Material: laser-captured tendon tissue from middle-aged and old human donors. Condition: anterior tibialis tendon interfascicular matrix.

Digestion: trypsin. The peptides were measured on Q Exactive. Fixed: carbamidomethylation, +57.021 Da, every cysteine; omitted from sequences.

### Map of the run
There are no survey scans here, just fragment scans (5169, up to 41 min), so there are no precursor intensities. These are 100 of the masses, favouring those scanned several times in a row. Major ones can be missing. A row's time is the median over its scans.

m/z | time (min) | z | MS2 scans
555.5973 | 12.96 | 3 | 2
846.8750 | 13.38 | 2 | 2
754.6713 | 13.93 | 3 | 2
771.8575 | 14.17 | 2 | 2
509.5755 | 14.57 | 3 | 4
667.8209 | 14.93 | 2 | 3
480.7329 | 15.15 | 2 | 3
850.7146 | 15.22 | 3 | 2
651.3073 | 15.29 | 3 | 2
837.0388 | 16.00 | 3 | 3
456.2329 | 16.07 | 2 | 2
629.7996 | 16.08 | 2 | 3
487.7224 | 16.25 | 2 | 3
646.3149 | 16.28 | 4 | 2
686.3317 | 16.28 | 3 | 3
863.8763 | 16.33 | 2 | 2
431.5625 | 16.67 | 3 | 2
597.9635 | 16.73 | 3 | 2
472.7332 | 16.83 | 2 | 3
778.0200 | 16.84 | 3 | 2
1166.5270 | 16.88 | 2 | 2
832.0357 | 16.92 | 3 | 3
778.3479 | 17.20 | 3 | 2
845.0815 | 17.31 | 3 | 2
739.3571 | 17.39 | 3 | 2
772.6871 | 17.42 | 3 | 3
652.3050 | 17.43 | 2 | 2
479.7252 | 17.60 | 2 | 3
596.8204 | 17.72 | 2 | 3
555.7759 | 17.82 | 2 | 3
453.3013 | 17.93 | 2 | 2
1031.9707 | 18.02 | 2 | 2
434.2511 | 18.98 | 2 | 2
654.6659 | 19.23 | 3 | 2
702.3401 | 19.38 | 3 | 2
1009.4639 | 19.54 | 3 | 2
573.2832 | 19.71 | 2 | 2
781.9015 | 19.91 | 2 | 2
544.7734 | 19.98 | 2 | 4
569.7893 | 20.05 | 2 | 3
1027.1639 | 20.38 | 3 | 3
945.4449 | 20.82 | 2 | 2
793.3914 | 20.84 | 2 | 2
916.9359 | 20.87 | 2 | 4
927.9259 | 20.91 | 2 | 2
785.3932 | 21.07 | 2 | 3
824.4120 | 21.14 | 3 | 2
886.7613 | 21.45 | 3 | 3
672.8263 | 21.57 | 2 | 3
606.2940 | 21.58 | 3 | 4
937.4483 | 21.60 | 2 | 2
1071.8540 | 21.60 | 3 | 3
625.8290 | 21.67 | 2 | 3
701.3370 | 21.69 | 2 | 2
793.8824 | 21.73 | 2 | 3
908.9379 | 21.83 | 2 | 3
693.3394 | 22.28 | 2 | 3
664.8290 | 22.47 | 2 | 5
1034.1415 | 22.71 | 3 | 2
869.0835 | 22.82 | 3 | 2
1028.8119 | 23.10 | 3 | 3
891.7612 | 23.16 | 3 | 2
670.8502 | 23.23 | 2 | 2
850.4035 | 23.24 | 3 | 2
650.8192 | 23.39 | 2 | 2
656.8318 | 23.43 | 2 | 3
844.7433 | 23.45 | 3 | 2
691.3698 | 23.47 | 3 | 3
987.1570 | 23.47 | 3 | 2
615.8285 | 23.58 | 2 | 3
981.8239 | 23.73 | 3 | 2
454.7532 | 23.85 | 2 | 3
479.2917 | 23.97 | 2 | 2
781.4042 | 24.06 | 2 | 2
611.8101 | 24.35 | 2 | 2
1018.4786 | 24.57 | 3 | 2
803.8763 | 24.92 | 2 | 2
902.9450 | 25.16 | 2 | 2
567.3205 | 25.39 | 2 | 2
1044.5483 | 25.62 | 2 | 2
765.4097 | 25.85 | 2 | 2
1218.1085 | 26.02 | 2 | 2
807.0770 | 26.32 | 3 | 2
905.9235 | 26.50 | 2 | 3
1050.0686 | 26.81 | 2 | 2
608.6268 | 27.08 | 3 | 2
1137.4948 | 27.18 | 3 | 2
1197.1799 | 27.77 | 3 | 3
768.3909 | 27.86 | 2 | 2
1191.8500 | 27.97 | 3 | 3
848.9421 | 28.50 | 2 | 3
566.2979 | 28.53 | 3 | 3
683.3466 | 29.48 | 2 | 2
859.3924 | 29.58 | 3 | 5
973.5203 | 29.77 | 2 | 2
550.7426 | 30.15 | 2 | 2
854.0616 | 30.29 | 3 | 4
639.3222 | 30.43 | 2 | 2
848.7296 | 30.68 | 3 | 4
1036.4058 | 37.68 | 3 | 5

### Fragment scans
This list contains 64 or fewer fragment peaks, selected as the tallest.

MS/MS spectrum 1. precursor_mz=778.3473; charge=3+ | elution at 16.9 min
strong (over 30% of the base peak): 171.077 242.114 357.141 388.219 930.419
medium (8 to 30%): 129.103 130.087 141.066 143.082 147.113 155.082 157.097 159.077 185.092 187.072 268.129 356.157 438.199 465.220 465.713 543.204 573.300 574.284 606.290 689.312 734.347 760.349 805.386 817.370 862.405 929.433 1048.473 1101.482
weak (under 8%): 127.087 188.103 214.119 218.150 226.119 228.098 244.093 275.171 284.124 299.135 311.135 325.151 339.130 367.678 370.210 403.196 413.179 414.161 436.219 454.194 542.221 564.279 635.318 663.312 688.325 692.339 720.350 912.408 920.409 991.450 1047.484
Interpreted peaks:
- 147.113: y1 +K
- 388.219: y4 +GPS
- 1047.484: y11
- 930.419: b11
- 465.713: b11 2+
- 1101.482: b14 +GGG
- 129.103: y1-H2O
- 130.087: y1-NH3
- 157.097: y3-H2O 2+
- 370.210: y4-H2O
- 912.408: b11-H2O
- 242.114: SGP internal
- 284.124: DPA internal
First choice: QQPPHGGGGGGGGGGGAAMDPASSGPSK [low, 60%]; other [low, 40%]
Source protein: Forkhead box protein F1 (FOXF1, Q12946), if the peptide is right

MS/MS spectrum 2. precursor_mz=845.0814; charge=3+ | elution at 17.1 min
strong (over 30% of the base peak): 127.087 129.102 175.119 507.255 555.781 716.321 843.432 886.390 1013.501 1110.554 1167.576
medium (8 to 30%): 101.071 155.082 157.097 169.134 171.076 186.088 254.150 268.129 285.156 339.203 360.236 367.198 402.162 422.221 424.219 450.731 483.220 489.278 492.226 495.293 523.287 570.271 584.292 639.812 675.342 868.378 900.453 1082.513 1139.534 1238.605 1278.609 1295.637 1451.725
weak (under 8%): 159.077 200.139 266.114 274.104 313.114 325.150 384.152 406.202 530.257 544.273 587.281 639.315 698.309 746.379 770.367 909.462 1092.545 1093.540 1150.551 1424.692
Interpreted peaks:
- 175.119: y1 +R
- 360.236: y3 +GK
- 489.278: y4 +E
- 675.342: y6 +GE
- 746.379: y7 +A
- 843.432: y8 +P
- 422.221: y8 2+
- 900.453: y9 +G
- 450.731: y9 2+
- 1013.501: y10 +P(ox)
- 507.255: y10 2+
- 1110.554: y11 +P
- 555.781: y11 2+
- 1167.576: y12 +G
- 584.292: y12 2+
- 1295.637: y13 +Q
- 1451.725: y15 +GV
- 909.462: y19 2+
- 274.104: b3 +GDT
- 402.162: b5 +GA
- 530.257: b6 +K
- 587.281: b7 +G
- 716.321: b8 +E
- 886.390: b10 +P(ox)G
- 492.226: b11 2+ +P
- 1082.513: b12 +V
- 1139.534: b13 +G
- 570.271: b13 2+
- 1238.605: b14 +V
- 1092.545: y11-H2O
- 1150.551: y12-NH3
- 1278.609: y13-NH3
- 639.315: y13-H2O 2+
- 639.812: y13-NH3 2+
- 313.114: b4-H2O
- 384.152: b5-H2O
- 698.309: b8-H2O
- 868.378: b10-H2O
- 483.220: b11-H2O 2+
- 127.087: GP-CO internal
- 129.102: VG-CO internal
- 155.082: GP internal
- 157.097: VG internal
- 159.077: TG internal
- 171.076: P(ox)G internal
- 186.088: QG internal
- 200.139: AK internal
- 254.150: GPV internal
- 268.129: P(ox)GP internal
- 285.156: GVQ internal
- 325.150: GPP(ox)G internal
- 367.198: P(ox)GPV internal
- 424.219: P(ox)GPVG internal
- 523.287: P(ox)GPVGV internal
- 101.071: imm Q
- 1093.540: y11-H2O isotope
First choice: GDTGAKGEP(ox)GPVGVQGPP(ox)GPAGEEGKR [medium, 75%]; other [very low, 25%]
Source protein: Collagen alpha-1(I) chain (COL1A1, P02452), if the peptide is right

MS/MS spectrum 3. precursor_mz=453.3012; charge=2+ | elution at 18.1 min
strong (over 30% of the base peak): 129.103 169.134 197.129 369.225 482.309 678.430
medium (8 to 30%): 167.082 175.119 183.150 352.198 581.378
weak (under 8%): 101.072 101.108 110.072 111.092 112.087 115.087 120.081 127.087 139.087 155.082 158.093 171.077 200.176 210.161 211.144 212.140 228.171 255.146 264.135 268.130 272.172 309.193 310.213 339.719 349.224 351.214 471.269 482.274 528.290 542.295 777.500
Interpreted peaks:
- 175.119: y1 +R
- 272.172: y2 +P
- 369.225: y3 +P
- 482.309: y4 +I
- 581.378: y5 +V
- 678.430: y6 +P
- 339.719: y6 2+
- 777.500: y7 +V
- 228.171: b2 +KV
- 158.093: y1-NH3
- 255.146: y2-NH3
- 351.214: y3-H2O
- 352.198: y3-NH3
- 210.161: b2-H2O
- 211.144: b2-NH3
- 101.108: a1
- 200.176: a2
- 169.134: VP-CO internal
- 197.129: VP internal
- 310.213: PVI internal
- 112.087: imm R-NH3
First choice: KVPVIPPR [high, 99%]
Source protein: Prolargin (PRELP, P51888)

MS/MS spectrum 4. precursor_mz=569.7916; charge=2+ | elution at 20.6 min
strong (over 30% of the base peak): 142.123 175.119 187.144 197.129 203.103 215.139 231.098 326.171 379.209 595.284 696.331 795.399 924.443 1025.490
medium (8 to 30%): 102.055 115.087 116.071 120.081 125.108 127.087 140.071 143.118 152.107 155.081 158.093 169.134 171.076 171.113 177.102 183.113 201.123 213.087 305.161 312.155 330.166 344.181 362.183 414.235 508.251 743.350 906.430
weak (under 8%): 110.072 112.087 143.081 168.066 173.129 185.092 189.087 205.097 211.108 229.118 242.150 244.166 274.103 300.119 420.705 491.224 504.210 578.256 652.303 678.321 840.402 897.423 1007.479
Interpreted peaks:
- 175.119: y1 +R
- 379.209: y3 +GF
- 508.251: y4 +E
- 595.284: y5 +S
- 696.331: y6 +T
- 795.399: y7 +V
- 924.443: y8 +E
- 1025.490: y9 +T
- 215.139: b2 +IT
- 344.181: b3 +E
- 158.093: y1-NH3
- 305.161: y2-NH3
- 362.183: y3-NH3
- 491.224: y4-NH3
- 578.256: y5-NH3
- 678.321: y6-H2O
- 906.430: y8-H2O
- 1007.479: y9-H2O
- 197.129: b2-H2O
- 326.171: b3-H2O
- 187.144: a2
- 171.076: TS-H2O internal
- 173.129: VT-CO internal
- 177.102: GF-CO internal
- 183.113: VT-H2O internal
- 189.087: TS internal
- 201.123: VT internal
- 203.103: TE-CO internal
- 205.097: GF internal
- 211.108: EV-H2O internal
- 213.087: TE-H2O internal
- 229.118: EV internal
- 231.098: TE internal
- 274.103: SEG internal
- 312.155: TEV-H2O internal
- 330.166: TEV internal
- 102.055: imm E
- 112.087: imm R-NH3
- 120.081: imm F
First choice: ITEVTSEGFR [high, 99%]
Source protein: Collagen alpha-1(XII) chain (COL12A1, Q99715)

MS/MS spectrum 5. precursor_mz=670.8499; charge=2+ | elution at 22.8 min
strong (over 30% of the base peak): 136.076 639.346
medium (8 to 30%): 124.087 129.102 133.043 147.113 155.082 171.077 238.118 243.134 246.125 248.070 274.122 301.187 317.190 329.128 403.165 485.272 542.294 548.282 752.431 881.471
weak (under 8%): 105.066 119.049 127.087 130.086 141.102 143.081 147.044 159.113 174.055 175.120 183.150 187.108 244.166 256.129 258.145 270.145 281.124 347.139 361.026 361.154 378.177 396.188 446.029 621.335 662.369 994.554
Interpreted peaks:
- 147.113: y1 +K
- 244.166: y2 +P
- 301.187: y3 +G
- 485.272: y5 +PS
- 542.294: y6 +G
- 639.346: y7 +P
- 752.431: y8 +I
- 881.471: y9 +E
- 994.554: y10 +L
- 187.108: b2 +VS
- 347.139: b3 +C
- 129.102: y1-H2O
- 130.086: y1-NH3
- 621.335: y7-H2O
- 329.128: b3-H2O
- 159.113: a2
- 127.087: PG-CO internal
- 155.082: PG internal
- 243.134: LE internal
- 246.125: CL-CO internal
- 248.070: SC internal
- 274.122: CL internal
- 361.154: SCL internal
- 396.188: PGPSG internal
- 403.165: CLE internal
- 133.043: imm C(cam)
First choice: VSCLEIPGPSGPK [high, 99%]
Source protein: Collagen alpha-2(VI) chain (COL6A2, P12110)

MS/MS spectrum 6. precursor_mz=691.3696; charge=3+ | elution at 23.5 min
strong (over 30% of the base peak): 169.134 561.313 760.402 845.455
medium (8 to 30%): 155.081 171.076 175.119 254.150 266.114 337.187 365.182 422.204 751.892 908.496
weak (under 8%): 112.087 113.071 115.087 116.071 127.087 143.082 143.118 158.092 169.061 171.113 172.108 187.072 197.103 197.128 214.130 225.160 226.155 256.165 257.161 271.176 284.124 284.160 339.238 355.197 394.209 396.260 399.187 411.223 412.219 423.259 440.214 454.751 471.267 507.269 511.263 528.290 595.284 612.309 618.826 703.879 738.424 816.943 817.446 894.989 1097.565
Interpreted peaks:
- 175.119: y1 +R
- 471.267: y5
- 528.290: y6 +G
- 738.424: y8 +PI
- 908.496: y10 +P(ox)G
- 454.751: y10 2+
- 561.313: y12 2+ +GR
- 618.826: y13 2+ +D
- 703.879: y15 2+ +GI
- 760.402: y16 2+ +P(ox)
- 816.943: y17 2+ +L
- 845.455: y18 2+ +G
- 894.989: y19 2+ +V
- 187.072: b2 +EG
- 284.124: b3 +P
- 440.214: b5 +VG
- 158.092: y1-NH3
- 511.263: y6-NH3
- 751.892: y16-NH3 2+
- 169.061: b2-H2O
- 266.114: b3-H2O
- 365.182: b4-H2O
- 422.204: b5-H2O
- 412.219: a5
- 127.087: GP-CO internal
- 143.082: P(ox)G-CO internal
- 143.118: GL-CO internal
- 155.081: GP internal
- 169.134: PV-CO internal
- 171.076: P(ox)G internal
- 171.113: GL internal
- 197.128: PV internal
- 214.130: GR internal
- 254.150: GPV internal
- 284.160: GLP(ox) internal
- 399.187: P(ox)GID internal
- 612.309: P(ox)GIDGR internal
- 112.087: imm R-NH3
- 817.446: y17 2+ isotope
First choice: EGPVGLP(ox)GIDGRP(ox)GPIGPAGAR [medium, 75%]; other [very low, 25%]
Source protein: Collagen alpha-2(I) chain (COL1A2, P08123), if the peptide is right

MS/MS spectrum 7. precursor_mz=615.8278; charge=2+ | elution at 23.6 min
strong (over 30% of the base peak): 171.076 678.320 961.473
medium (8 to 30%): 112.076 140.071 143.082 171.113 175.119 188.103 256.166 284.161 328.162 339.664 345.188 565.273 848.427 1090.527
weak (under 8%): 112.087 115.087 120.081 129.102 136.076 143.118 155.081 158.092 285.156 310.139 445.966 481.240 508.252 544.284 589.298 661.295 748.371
Interpreted peaks:
- 175.119: y1 +R
- 345.188: y3 +P(ox)G
- 508.252: y4 +Y
- 565.273: y5 +G
- 678.320: y6 +P(ox)
- 339.664: y6 2+
- 848.427: y8 +GL
- 961.473: y9 +P(ox)
- 481.240: y9 2+
- 171.113: b2 +LG
- 158.092: y1-NH3
- 328.162: y3-NH3
- 661.295: y6-NH3
- 143.118: a2
- 143.082: P(ox)G-CO internal
- 171.076: P(ox)G internal
- 284.161: P(ox)GL internal
- 112.087: imm R-NH3
- 136.076: imm Y
First choice: LGVP(ox)GLP(ox)GYP(ox)GR [medium, 75%]; other [very low, 25%]
Source protein: Collagen alpha-1(V) chain (COL5A1, P20908) (or a close relative), if the peptide is right

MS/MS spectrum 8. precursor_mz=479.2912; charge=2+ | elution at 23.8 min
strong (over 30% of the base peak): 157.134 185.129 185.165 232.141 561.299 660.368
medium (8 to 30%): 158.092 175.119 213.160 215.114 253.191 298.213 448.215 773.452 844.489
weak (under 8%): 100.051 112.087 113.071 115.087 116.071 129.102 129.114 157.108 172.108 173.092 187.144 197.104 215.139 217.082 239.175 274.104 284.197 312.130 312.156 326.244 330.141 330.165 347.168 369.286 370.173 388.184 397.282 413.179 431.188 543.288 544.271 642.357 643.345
Interpreted peaks:
- 175.119: y1 +R
- 232.141: y2 +G
- 347.168: y3 +D
- 448.215: y4 +T
- 561.299: y5 +I
- 660.368: y6 +V
- 773.452: y7 +L
- 844.489: y8 +A
- 185.129: b2 +IA
- 298.213: b3 +L
- 397.282: b4 +V
- 157.108: y1-H2O
- 158.092: y1-NH3
- 215.114: y2-NH3
- 330.141: y3-NH3
- 431.188: y4-NH3
- 543.288: y5-H2O
- 544.271: y5-NH3
- 642.357: y6-H2O
- 643.345: y6-NH3
- 157.134: a2
- 369.286: a4
- 185.165: LV-CO internal
- 187.144: IT-CO internal
- 213.160: LV internal
- 215.139: IT internal
- 217.082: TD internal
- 274.104: TDG internal
- 284.197: ALV internal
- 312.156: ITD-H2O internal
- 326.244: LVI internal
- 330.165: ITD internal
- 112.087: imm R-NH3
- 129.114: imm R
First choice: IALVITDGR [high, 99%]
Source protein: Collagen alpha-1(VI) chain (COL6A1, P12109)

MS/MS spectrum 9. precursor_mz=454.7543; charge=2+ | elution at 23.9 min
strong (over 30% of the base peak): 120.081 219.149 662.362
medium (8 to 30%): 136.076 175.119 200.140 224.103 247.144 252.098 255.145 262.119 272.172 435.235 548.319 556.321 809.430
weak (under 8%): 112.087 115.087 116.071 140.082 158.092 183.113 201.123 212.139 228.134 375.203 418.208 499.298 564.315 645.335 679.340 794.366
Interpreted peaks:
- 175.119: y1 +R
- 272.172: y2 +P
- 435.235: y3 +Y
- 548.319: y4 +L
- 662.362: y5 +N
- 809.430: y6 +F
- 247.144: b2 +VF
- 158.092: y1-NH3
- 255.145: y2-NH3
- 418.208: y3-NH3
- 645.335: y5-NH3
- 219.149: a2
- 200.140: NL-CO internal
- 228.134: NL internal
- 262.119: FN internal
- 375.203: FNL internal
- 112.087: imm R-NH3
- 120.081: imm F
- 136.076: imm Y
First choice: VFNLYPR [high, 99%]
Source protein: Dihydropyrimidinase-related protein 2 (DPYSL2, Q16555)

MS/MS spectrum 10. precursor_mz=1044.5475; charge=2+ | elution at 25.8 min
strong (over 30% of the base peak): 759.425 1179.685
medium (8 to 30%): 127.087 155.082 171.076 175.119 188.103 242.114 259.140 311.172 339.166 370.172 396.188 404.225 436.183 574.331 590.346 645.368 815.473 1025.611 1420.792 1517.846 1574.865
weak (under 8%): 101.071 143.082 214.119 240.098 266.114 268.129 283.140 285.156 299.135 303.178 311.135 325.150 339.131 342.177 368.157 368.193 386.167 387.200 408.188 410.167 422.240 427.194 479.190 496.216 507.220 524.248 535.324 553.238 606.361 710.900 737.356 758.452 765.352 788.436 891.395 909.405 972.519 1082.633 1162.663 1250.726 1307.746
Interpreted peaks:
- 175.119: y1 +R
- 303.178: y3 +GA
- 404.225: y4 +T
- 574.331: y6 +GI
- 645.368: y7 +A
- 758.452: y8 +I
- 815.473: y9 +G
- 1025.611: y11 +PL
- 1082.633: y12 +G
- 1179.685: y13 +P
- 590.346: y13 2+
- 1250.726: y14 +A
- 1307.746: y15 +G
- 1420.792: y16 +P(ox)
- 710.900: y16 2+
- 1517.846: y17 +P
- 759.425: y17 2+
- 1574.865: y18 +G
- 972.519: y22 2+
- 386.167: b5
- 909.405: b11
- 387.200: y4-NH3
- 1162.663: y13-NH3
- 240.098: b3-H2O
- 368.157: b5-H2O
- 496.216: b6-H2O
- 553.238: b7-H2O
- 891.395: b11-H2O
- 127.087: GP-CO internal
- 143.082: P(ox)G-CO internal
- 155.082: GP internal
- 171.076: P(ox)G internal
- 242.114: P(ox)GA internal
- 268.129: GPP(ox) internal
- 283.140: QGP internal
- 325.150: GPP(ox)G internal
- 339.166: PP(ox)GA internal
- 370.172: P(ox)GAQ internal
- 396.188: QGPP(ox) internal
- 422.240: PGPLG internal
- 427.194: P(ox)GAQG internal
- 524.248: P(ox)GAQGP internal
- 535.324: PGPLGI internal
- 101.071: imm Q
First choice: GSP(ox)GAQGPP(ox)GAPGPLGIAGITGAR [medium, 65%]; other [very low, 35%]
Source protein: Collagen alpha-1(III) chain (COL3A1, P02461), if the peptide is right

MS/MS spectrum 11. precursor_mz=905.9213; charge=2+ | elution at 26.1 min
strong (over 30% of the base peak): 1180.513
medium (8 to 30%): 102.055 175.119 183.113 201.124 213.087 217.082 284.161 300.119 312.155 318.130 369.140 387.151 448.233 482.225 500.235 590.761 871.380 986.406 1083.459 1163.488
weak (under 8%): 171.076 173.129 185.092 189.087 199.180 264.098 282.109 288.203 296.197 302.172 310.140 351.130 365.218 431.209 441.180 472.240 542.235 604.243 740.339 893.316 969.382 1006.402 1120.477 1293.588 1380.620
Interpreted peaks:
- 175.119: y1 +R
- 288.203: y2 +L
- 448.233: y3 +C
- 740.339: y5 +YE
- 871.380: y6 +M
- 986.406: y7 +D
- 1083.459: y8 +P
- 542.235: y8 2+
- 1180.513: y9 +P
- 590.761: y9 2+
- 1293.588: y10 +L
- 1380.620: y11 +S
- 201.124: b2 +IS
- 431.209: b4 +ET
- 969.382: y7-NH3
- 1163.488: y9-NH3
- 183.113: b2-H2O
- 312.155: b3-H2O
- 500.235: b5-H2O
- 173.129: a2
- 302.172: a3
- 171.076: TS-H2O internal
- 185.092: PD-CO internal
- 189.087: TS internal
- 213.087: PD internal
- 217.082: SE internal
- 300.119: SET-H2O internal
- 310.140: PPD internal
- 318.130: SET internal
- 441.180: PPDM internal
- 604.243: PPDMY internal
- 102.055: imm E
First choice: ISETSLPPDMYECLR [high, 99%]
Source protein: Lumican (LUM, P51884)

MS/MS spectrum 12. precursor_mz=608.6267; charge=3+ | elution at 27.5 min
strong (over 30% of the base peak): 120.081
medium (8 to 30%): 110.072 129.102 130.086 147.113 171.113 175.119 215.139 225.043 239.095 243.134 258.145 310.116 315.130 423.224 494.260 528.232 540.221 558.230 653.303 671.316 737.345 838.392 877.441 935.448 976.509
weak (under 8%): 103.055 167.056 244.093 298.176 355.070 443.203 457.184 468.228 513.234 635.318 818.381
Interpreted peaks:
- 147.113: y1 +K
- 423.224: y3 +FE
- 494.260: y4 +A
- 737.345: y6 +NE
- 838.392: y7 +T
- 935.448: y8 +P
- 468.228: y8 2+
- 310.116: b3 +DGH
- 457.184: b4 +F
- 558.230: b5 +T
- 671.316: b6 +L
- 818.381: b7 +F
- 129.102: y1-H2O
- 130.086: y1-NH3
- 258.145: y2-H2O
- 540.221: b5-H2O
- 653.303: b6-H2O
- 215.139: TL internal
- 244.093: NE internal
- 315.130: NEA internal
- 443.203: GHFT internal
- 513.234: PTNEA internal
- 110.072: imm H
- 120.081: imm F
First choice: DGHFTLFAPTNEAFEK [high, 99%]
Source protein: Periostin (POSTN, Q15063)

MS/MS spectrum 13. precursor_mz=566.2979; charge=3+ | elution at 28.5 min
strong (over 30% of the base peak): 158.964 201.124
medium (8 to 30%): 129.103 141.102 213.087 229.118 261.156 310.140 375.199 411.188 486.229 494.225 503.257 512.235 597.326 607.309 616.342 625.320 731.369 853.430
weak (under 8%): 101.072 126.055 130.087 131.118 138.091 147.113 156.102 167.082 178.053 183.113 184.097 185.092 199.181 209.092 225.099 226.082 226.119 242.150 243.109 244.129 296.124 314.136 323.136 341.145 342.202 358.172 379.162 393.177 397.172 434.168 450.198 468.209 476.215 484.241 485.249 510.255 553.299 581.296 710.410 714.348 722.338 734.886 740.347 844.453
Interpreted peaks:
- 147.113: y1 +K
- 261.156: y2 +N
- 375.199: y3 +N
- 503.257: y4 +Q
- 616.342: y5 +L
- 731.369: y6 +D
- 844.453: y7 +L
- 734.886: y13 2+
- 229.118: b2 +DL
- 740.347: b7
- 853.430: b8 +L
- 129.103: y1-H2O
- 130.087: y1-NH3
- 244.129: y2-NH3
- 358.172: y3-NH3
- 485.249: y4-H2O
- 486.229: y4-NH3
- 714.348: y6-NH3
- 722.338: b7-H2O
- 201.124: a2
- 185.092: PD-CO internal
- 213.087: PD internal
- 242.150: LQ internal
- 243.109: QN internal
- 296.124: PDT-H2O internal
- 310.140: PPD internal
- 314.136: PDT internal
- 342.202: LLD internal
- 411.188: PPDT internal
- 512.235: PPDTT internal
- 625.320: PPDTTL internal
- 101.072: imm Q
First choice: DLPPDTTLLDLQNNK [high, 99%]
Source protein: Decorin (DCN, P07585)

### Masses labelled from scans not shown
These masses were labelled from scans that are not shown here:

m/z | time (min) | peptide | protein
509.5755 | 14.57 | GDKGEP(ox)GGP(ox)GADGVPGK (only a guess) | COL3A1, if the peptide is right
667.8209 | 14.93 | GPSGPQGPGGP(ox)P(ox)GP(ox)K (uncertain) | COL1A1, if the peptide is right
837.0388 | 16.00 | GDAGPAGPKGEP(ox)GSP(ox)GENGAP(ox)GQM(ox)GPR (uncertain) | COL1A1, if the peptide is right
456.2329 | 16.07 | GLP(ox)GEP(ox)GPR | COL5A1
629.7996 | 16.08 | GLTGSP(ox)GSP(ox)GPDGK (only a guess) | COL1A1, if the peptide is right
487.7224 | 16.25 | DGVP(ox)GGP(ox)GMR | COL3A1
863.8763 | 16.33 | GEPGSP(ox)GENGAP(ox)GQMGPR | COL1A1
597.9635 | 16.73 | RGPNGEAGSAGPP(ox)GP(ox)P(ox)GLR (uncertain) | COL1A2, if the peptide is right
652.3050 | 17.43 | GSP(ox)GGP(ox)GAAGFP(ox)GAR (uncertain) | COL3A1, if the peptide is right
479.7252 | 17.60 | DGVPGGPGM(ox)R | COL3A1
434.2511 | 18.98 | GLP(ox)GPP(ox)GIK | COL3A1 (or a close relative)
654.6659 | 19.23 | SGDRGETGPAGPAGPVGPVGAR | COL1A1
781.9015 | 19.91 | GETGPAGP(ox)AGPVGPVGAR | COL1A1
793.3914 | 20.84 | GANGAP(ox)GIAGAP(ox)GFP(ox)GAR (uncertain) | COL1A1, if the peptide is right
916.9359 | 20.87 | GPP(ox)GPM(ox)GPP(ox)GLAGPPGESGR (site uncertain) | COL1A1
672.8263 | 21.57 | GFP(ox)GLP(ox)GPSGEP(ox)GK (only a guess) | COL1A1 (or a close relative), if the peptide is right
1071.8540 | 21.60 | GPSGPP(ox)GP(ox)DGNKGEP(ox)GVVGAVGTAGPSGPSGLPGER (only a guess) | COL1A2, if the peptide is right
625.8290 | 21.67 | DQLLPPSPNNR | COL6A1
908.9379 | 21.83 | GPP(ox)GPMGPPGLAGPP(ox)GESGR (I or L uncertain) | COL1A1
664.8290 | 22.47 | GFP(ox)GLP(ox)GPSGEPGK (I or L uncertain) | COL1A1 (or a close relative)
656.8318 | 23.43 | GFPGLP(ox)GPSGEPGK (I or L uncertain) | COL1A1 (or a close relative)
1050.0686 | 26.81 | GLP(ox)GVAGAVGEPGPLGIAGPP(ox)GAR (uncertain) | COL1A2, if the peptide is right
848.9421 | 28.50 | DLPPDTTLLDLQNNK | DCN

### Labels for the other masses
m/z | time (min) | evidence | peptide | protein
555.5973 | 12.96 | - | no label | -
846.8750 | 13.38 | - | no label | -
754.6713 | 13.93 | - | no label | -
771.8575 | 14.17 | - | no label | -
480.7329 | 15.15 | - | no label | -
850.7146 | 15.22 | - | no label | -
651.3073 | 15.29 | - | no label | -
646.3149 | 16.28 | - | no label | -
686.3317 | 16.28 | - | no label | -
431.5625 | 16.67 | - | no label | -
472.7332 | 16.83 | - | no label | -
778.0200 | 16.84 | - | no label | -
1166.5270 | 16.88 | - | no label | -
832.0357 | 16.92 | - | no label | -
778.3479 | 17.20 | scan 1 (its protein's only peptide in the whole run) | QQPPHGGGGGGGGGGGAAMDPASSGPSK (uncertain) | FOXF1, if the peptide is right (rests on one peptide)
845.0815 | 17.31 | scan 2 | GDTGAKGEP(ox)GPVGVQGPP(ox)GPAGEEGKR (uncertain) | COL1A1, if the peptide is right
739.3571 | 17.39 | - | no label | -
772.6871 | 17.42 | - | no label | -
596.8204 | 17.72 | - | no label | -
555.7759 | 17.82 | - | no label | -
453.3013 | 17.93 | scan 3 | KVPVIPPR | PRELP
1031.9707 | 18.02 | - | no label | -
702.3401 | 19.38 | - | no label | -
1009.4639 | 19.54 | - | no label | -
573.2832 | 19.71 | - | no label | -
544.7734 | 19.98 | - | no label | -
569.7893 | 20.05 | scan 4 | ITEVTSEGFR | COL12A1
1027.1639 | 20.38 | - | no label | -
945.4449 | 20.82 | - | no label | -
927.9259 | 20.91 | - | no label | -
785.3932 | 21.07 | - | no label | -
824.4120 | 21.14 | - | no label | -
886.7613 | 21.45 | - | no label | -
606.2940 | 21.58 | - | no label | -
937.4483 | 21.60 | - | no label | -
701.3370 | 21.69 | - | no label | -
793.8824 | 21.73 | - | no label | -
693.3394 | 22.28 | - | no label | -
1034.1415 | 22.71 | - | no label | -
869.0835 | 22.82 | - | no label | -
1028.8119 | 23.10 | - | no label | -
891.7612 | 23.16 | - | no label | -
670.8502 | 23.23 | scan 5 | VSCLEIPGPSGPK | COL6A2
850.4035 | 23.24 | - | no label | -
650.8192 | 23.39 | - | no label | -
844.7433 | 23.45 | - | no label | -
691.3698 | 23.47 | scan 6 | EGPVGLP(ox)GIDGRP(ox)GPIGPAGAR (uncertain) | COL1A2, if the peptide is right
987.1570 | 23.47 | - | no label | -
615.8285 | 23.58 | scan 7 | LGVP(ox)GLP(ox)GYP(ox)GR (uncertain) | COL5A1 (or a close relative), if the peptide is right
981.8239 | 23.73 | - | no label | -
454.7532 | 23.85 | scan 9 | VFNLYPR | DPYSL2
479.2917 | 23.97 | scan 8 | IALVITDGR | COL6A1
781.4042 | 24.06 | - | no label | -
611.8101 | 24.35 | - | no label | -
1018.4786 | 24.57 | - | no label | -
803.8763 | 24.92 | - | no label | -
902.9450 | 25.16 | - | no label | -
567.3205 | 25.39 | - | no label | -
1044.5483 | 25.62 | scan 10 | GSP(ox)GAQGPP(ox)GAPGPLGIAGITGAR (uncertain) | COL3A1, if the peptide is right
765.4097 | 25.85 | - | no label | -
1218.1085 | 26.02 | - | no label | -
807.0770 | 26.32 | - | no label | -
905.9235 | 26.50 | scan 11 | ISETSLPPDMYECLR | LUM
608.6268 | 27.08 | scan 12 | DGHFTLFAPTNEAFEK | POSTN
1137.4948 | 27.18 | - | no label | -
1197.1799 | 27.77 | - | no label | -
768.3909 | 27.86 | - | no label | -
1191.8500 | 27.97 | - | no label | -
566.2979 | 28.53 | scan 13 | DLPPDTTLLDLQNNK | DCN
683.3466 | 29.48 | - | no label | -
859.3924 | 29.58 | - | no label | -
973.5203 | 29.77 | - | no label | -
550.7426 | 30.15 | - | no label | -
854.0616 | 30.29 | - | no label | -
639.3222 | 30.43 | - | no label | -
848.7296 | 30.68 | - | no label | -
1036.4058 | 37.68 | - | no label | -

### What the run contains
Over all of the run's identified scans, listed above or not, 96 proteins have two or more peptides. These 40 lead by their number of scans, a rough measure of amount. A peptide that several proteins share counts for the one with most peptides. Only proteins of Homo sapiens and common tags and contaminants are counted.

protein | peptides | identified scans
Collagen alpha-1(I) chain (COL1A1, P02452) | 63 | 156
Collagen alpha-1(III) chain (COL3A1, P02461) | 54 | 131
Collagen alpha-2(I) chain (COL1A2, P08123) | 54 | 122
Collagen alpha-3(VI) chain (COL6A3, P12111) | 92 | 121
Fibrillin-1 (FBN1, P35555) | 50 | 57
Fibronectin (FN1, P02751) | 39 | 49
Vimentin (VIM, P08670) | 34 | 46
Collagen alpha-1(XII) chain (COL12A1, Q99715) | 33 | 34
Collagen alpha-2(VI) chain (COL6A2, P12110) | 26 | 34
Albumin (ALB, P02768) | 27 | 33
Prelamin-A/C (LMNA, P02545) | 26 | 29
Collagen alpha-1(VI) chain (COL6A1, P12109) | 16 | 28
Keratin, type I cytoskeletal 10 (KRT10, P13645), a common contaminant | 21 | 27
Actin, cytoplasmic 1 (ACTB, P60709) | 17 | 26
Periostin (POSTN, Q15063) | 21 | 25
Cartilage oligomeric matrix protein (COMP, P49747) | 17 | 24
Keratin, type I cytoskeletal 9 (KRT9, P35527), a common contaminant | 14 | 24
Keratin, type II cytoskeletal 1 (KRT1, P04264), a common contaminant | 17 | 23
Decorin (DCN, P07585) | 14 | 23
Keratin, type II cytoskeletal 2 epidermal (KRT2, P35908), a common contaminant | 19 | 22
Cartilage intermediate layer protein 2 (CILP2, Q8IUL8) | 16 | 21
Tenascin (TNC, P24821) | 17 | 17
Basement membrane-specific heparan sulfate proteoglycan core protein (HSPG2, P98160) | 16 | 16
Lumican (LUM, P51884) | 10 | 16
Prolargin (PRELP, P51888) | 10 | 16
Fibrinogen beta chain (FGB, P02675) | 12 | 15
Cartilage intermediate layer protein 1 (CILP, O75339) | 10 | 14
Filamin-A (FLNA, P21333) | 13 | 13
Annexin A2 (ANXA2, P07355) | 11 | 13
Fibrinogen gamma chain (FGG, P02679) | 10 | 13
Neuroblast differentiation-associated protein AHNAK (AHNAK, Q09666) | 12 | 12
Tenascin-X (TNXB, P22105) | 12 | 12
Collagen alpha-2(V) chain (COL5A2, P05997) | 10 | 12
Transforming growth factor-beta-induced protein ig-h3 (TGFBI, Q15582) | 10 | 11
Collagen alpha-1(V) chain (COL5A1, P20908) | 7 | 11
Asporin (ASPN, Q9BXN1) | 8 | 10
Fibrinogen alpha chain (FGA, P02671) | 8 | 10
Biglycan (BGN, P21810) | 8 | 10
Fibromodulin (FMOD, Q06828) | 7 | 10
Thrombospondin-4 (THBS4, P35443) | 8 | 9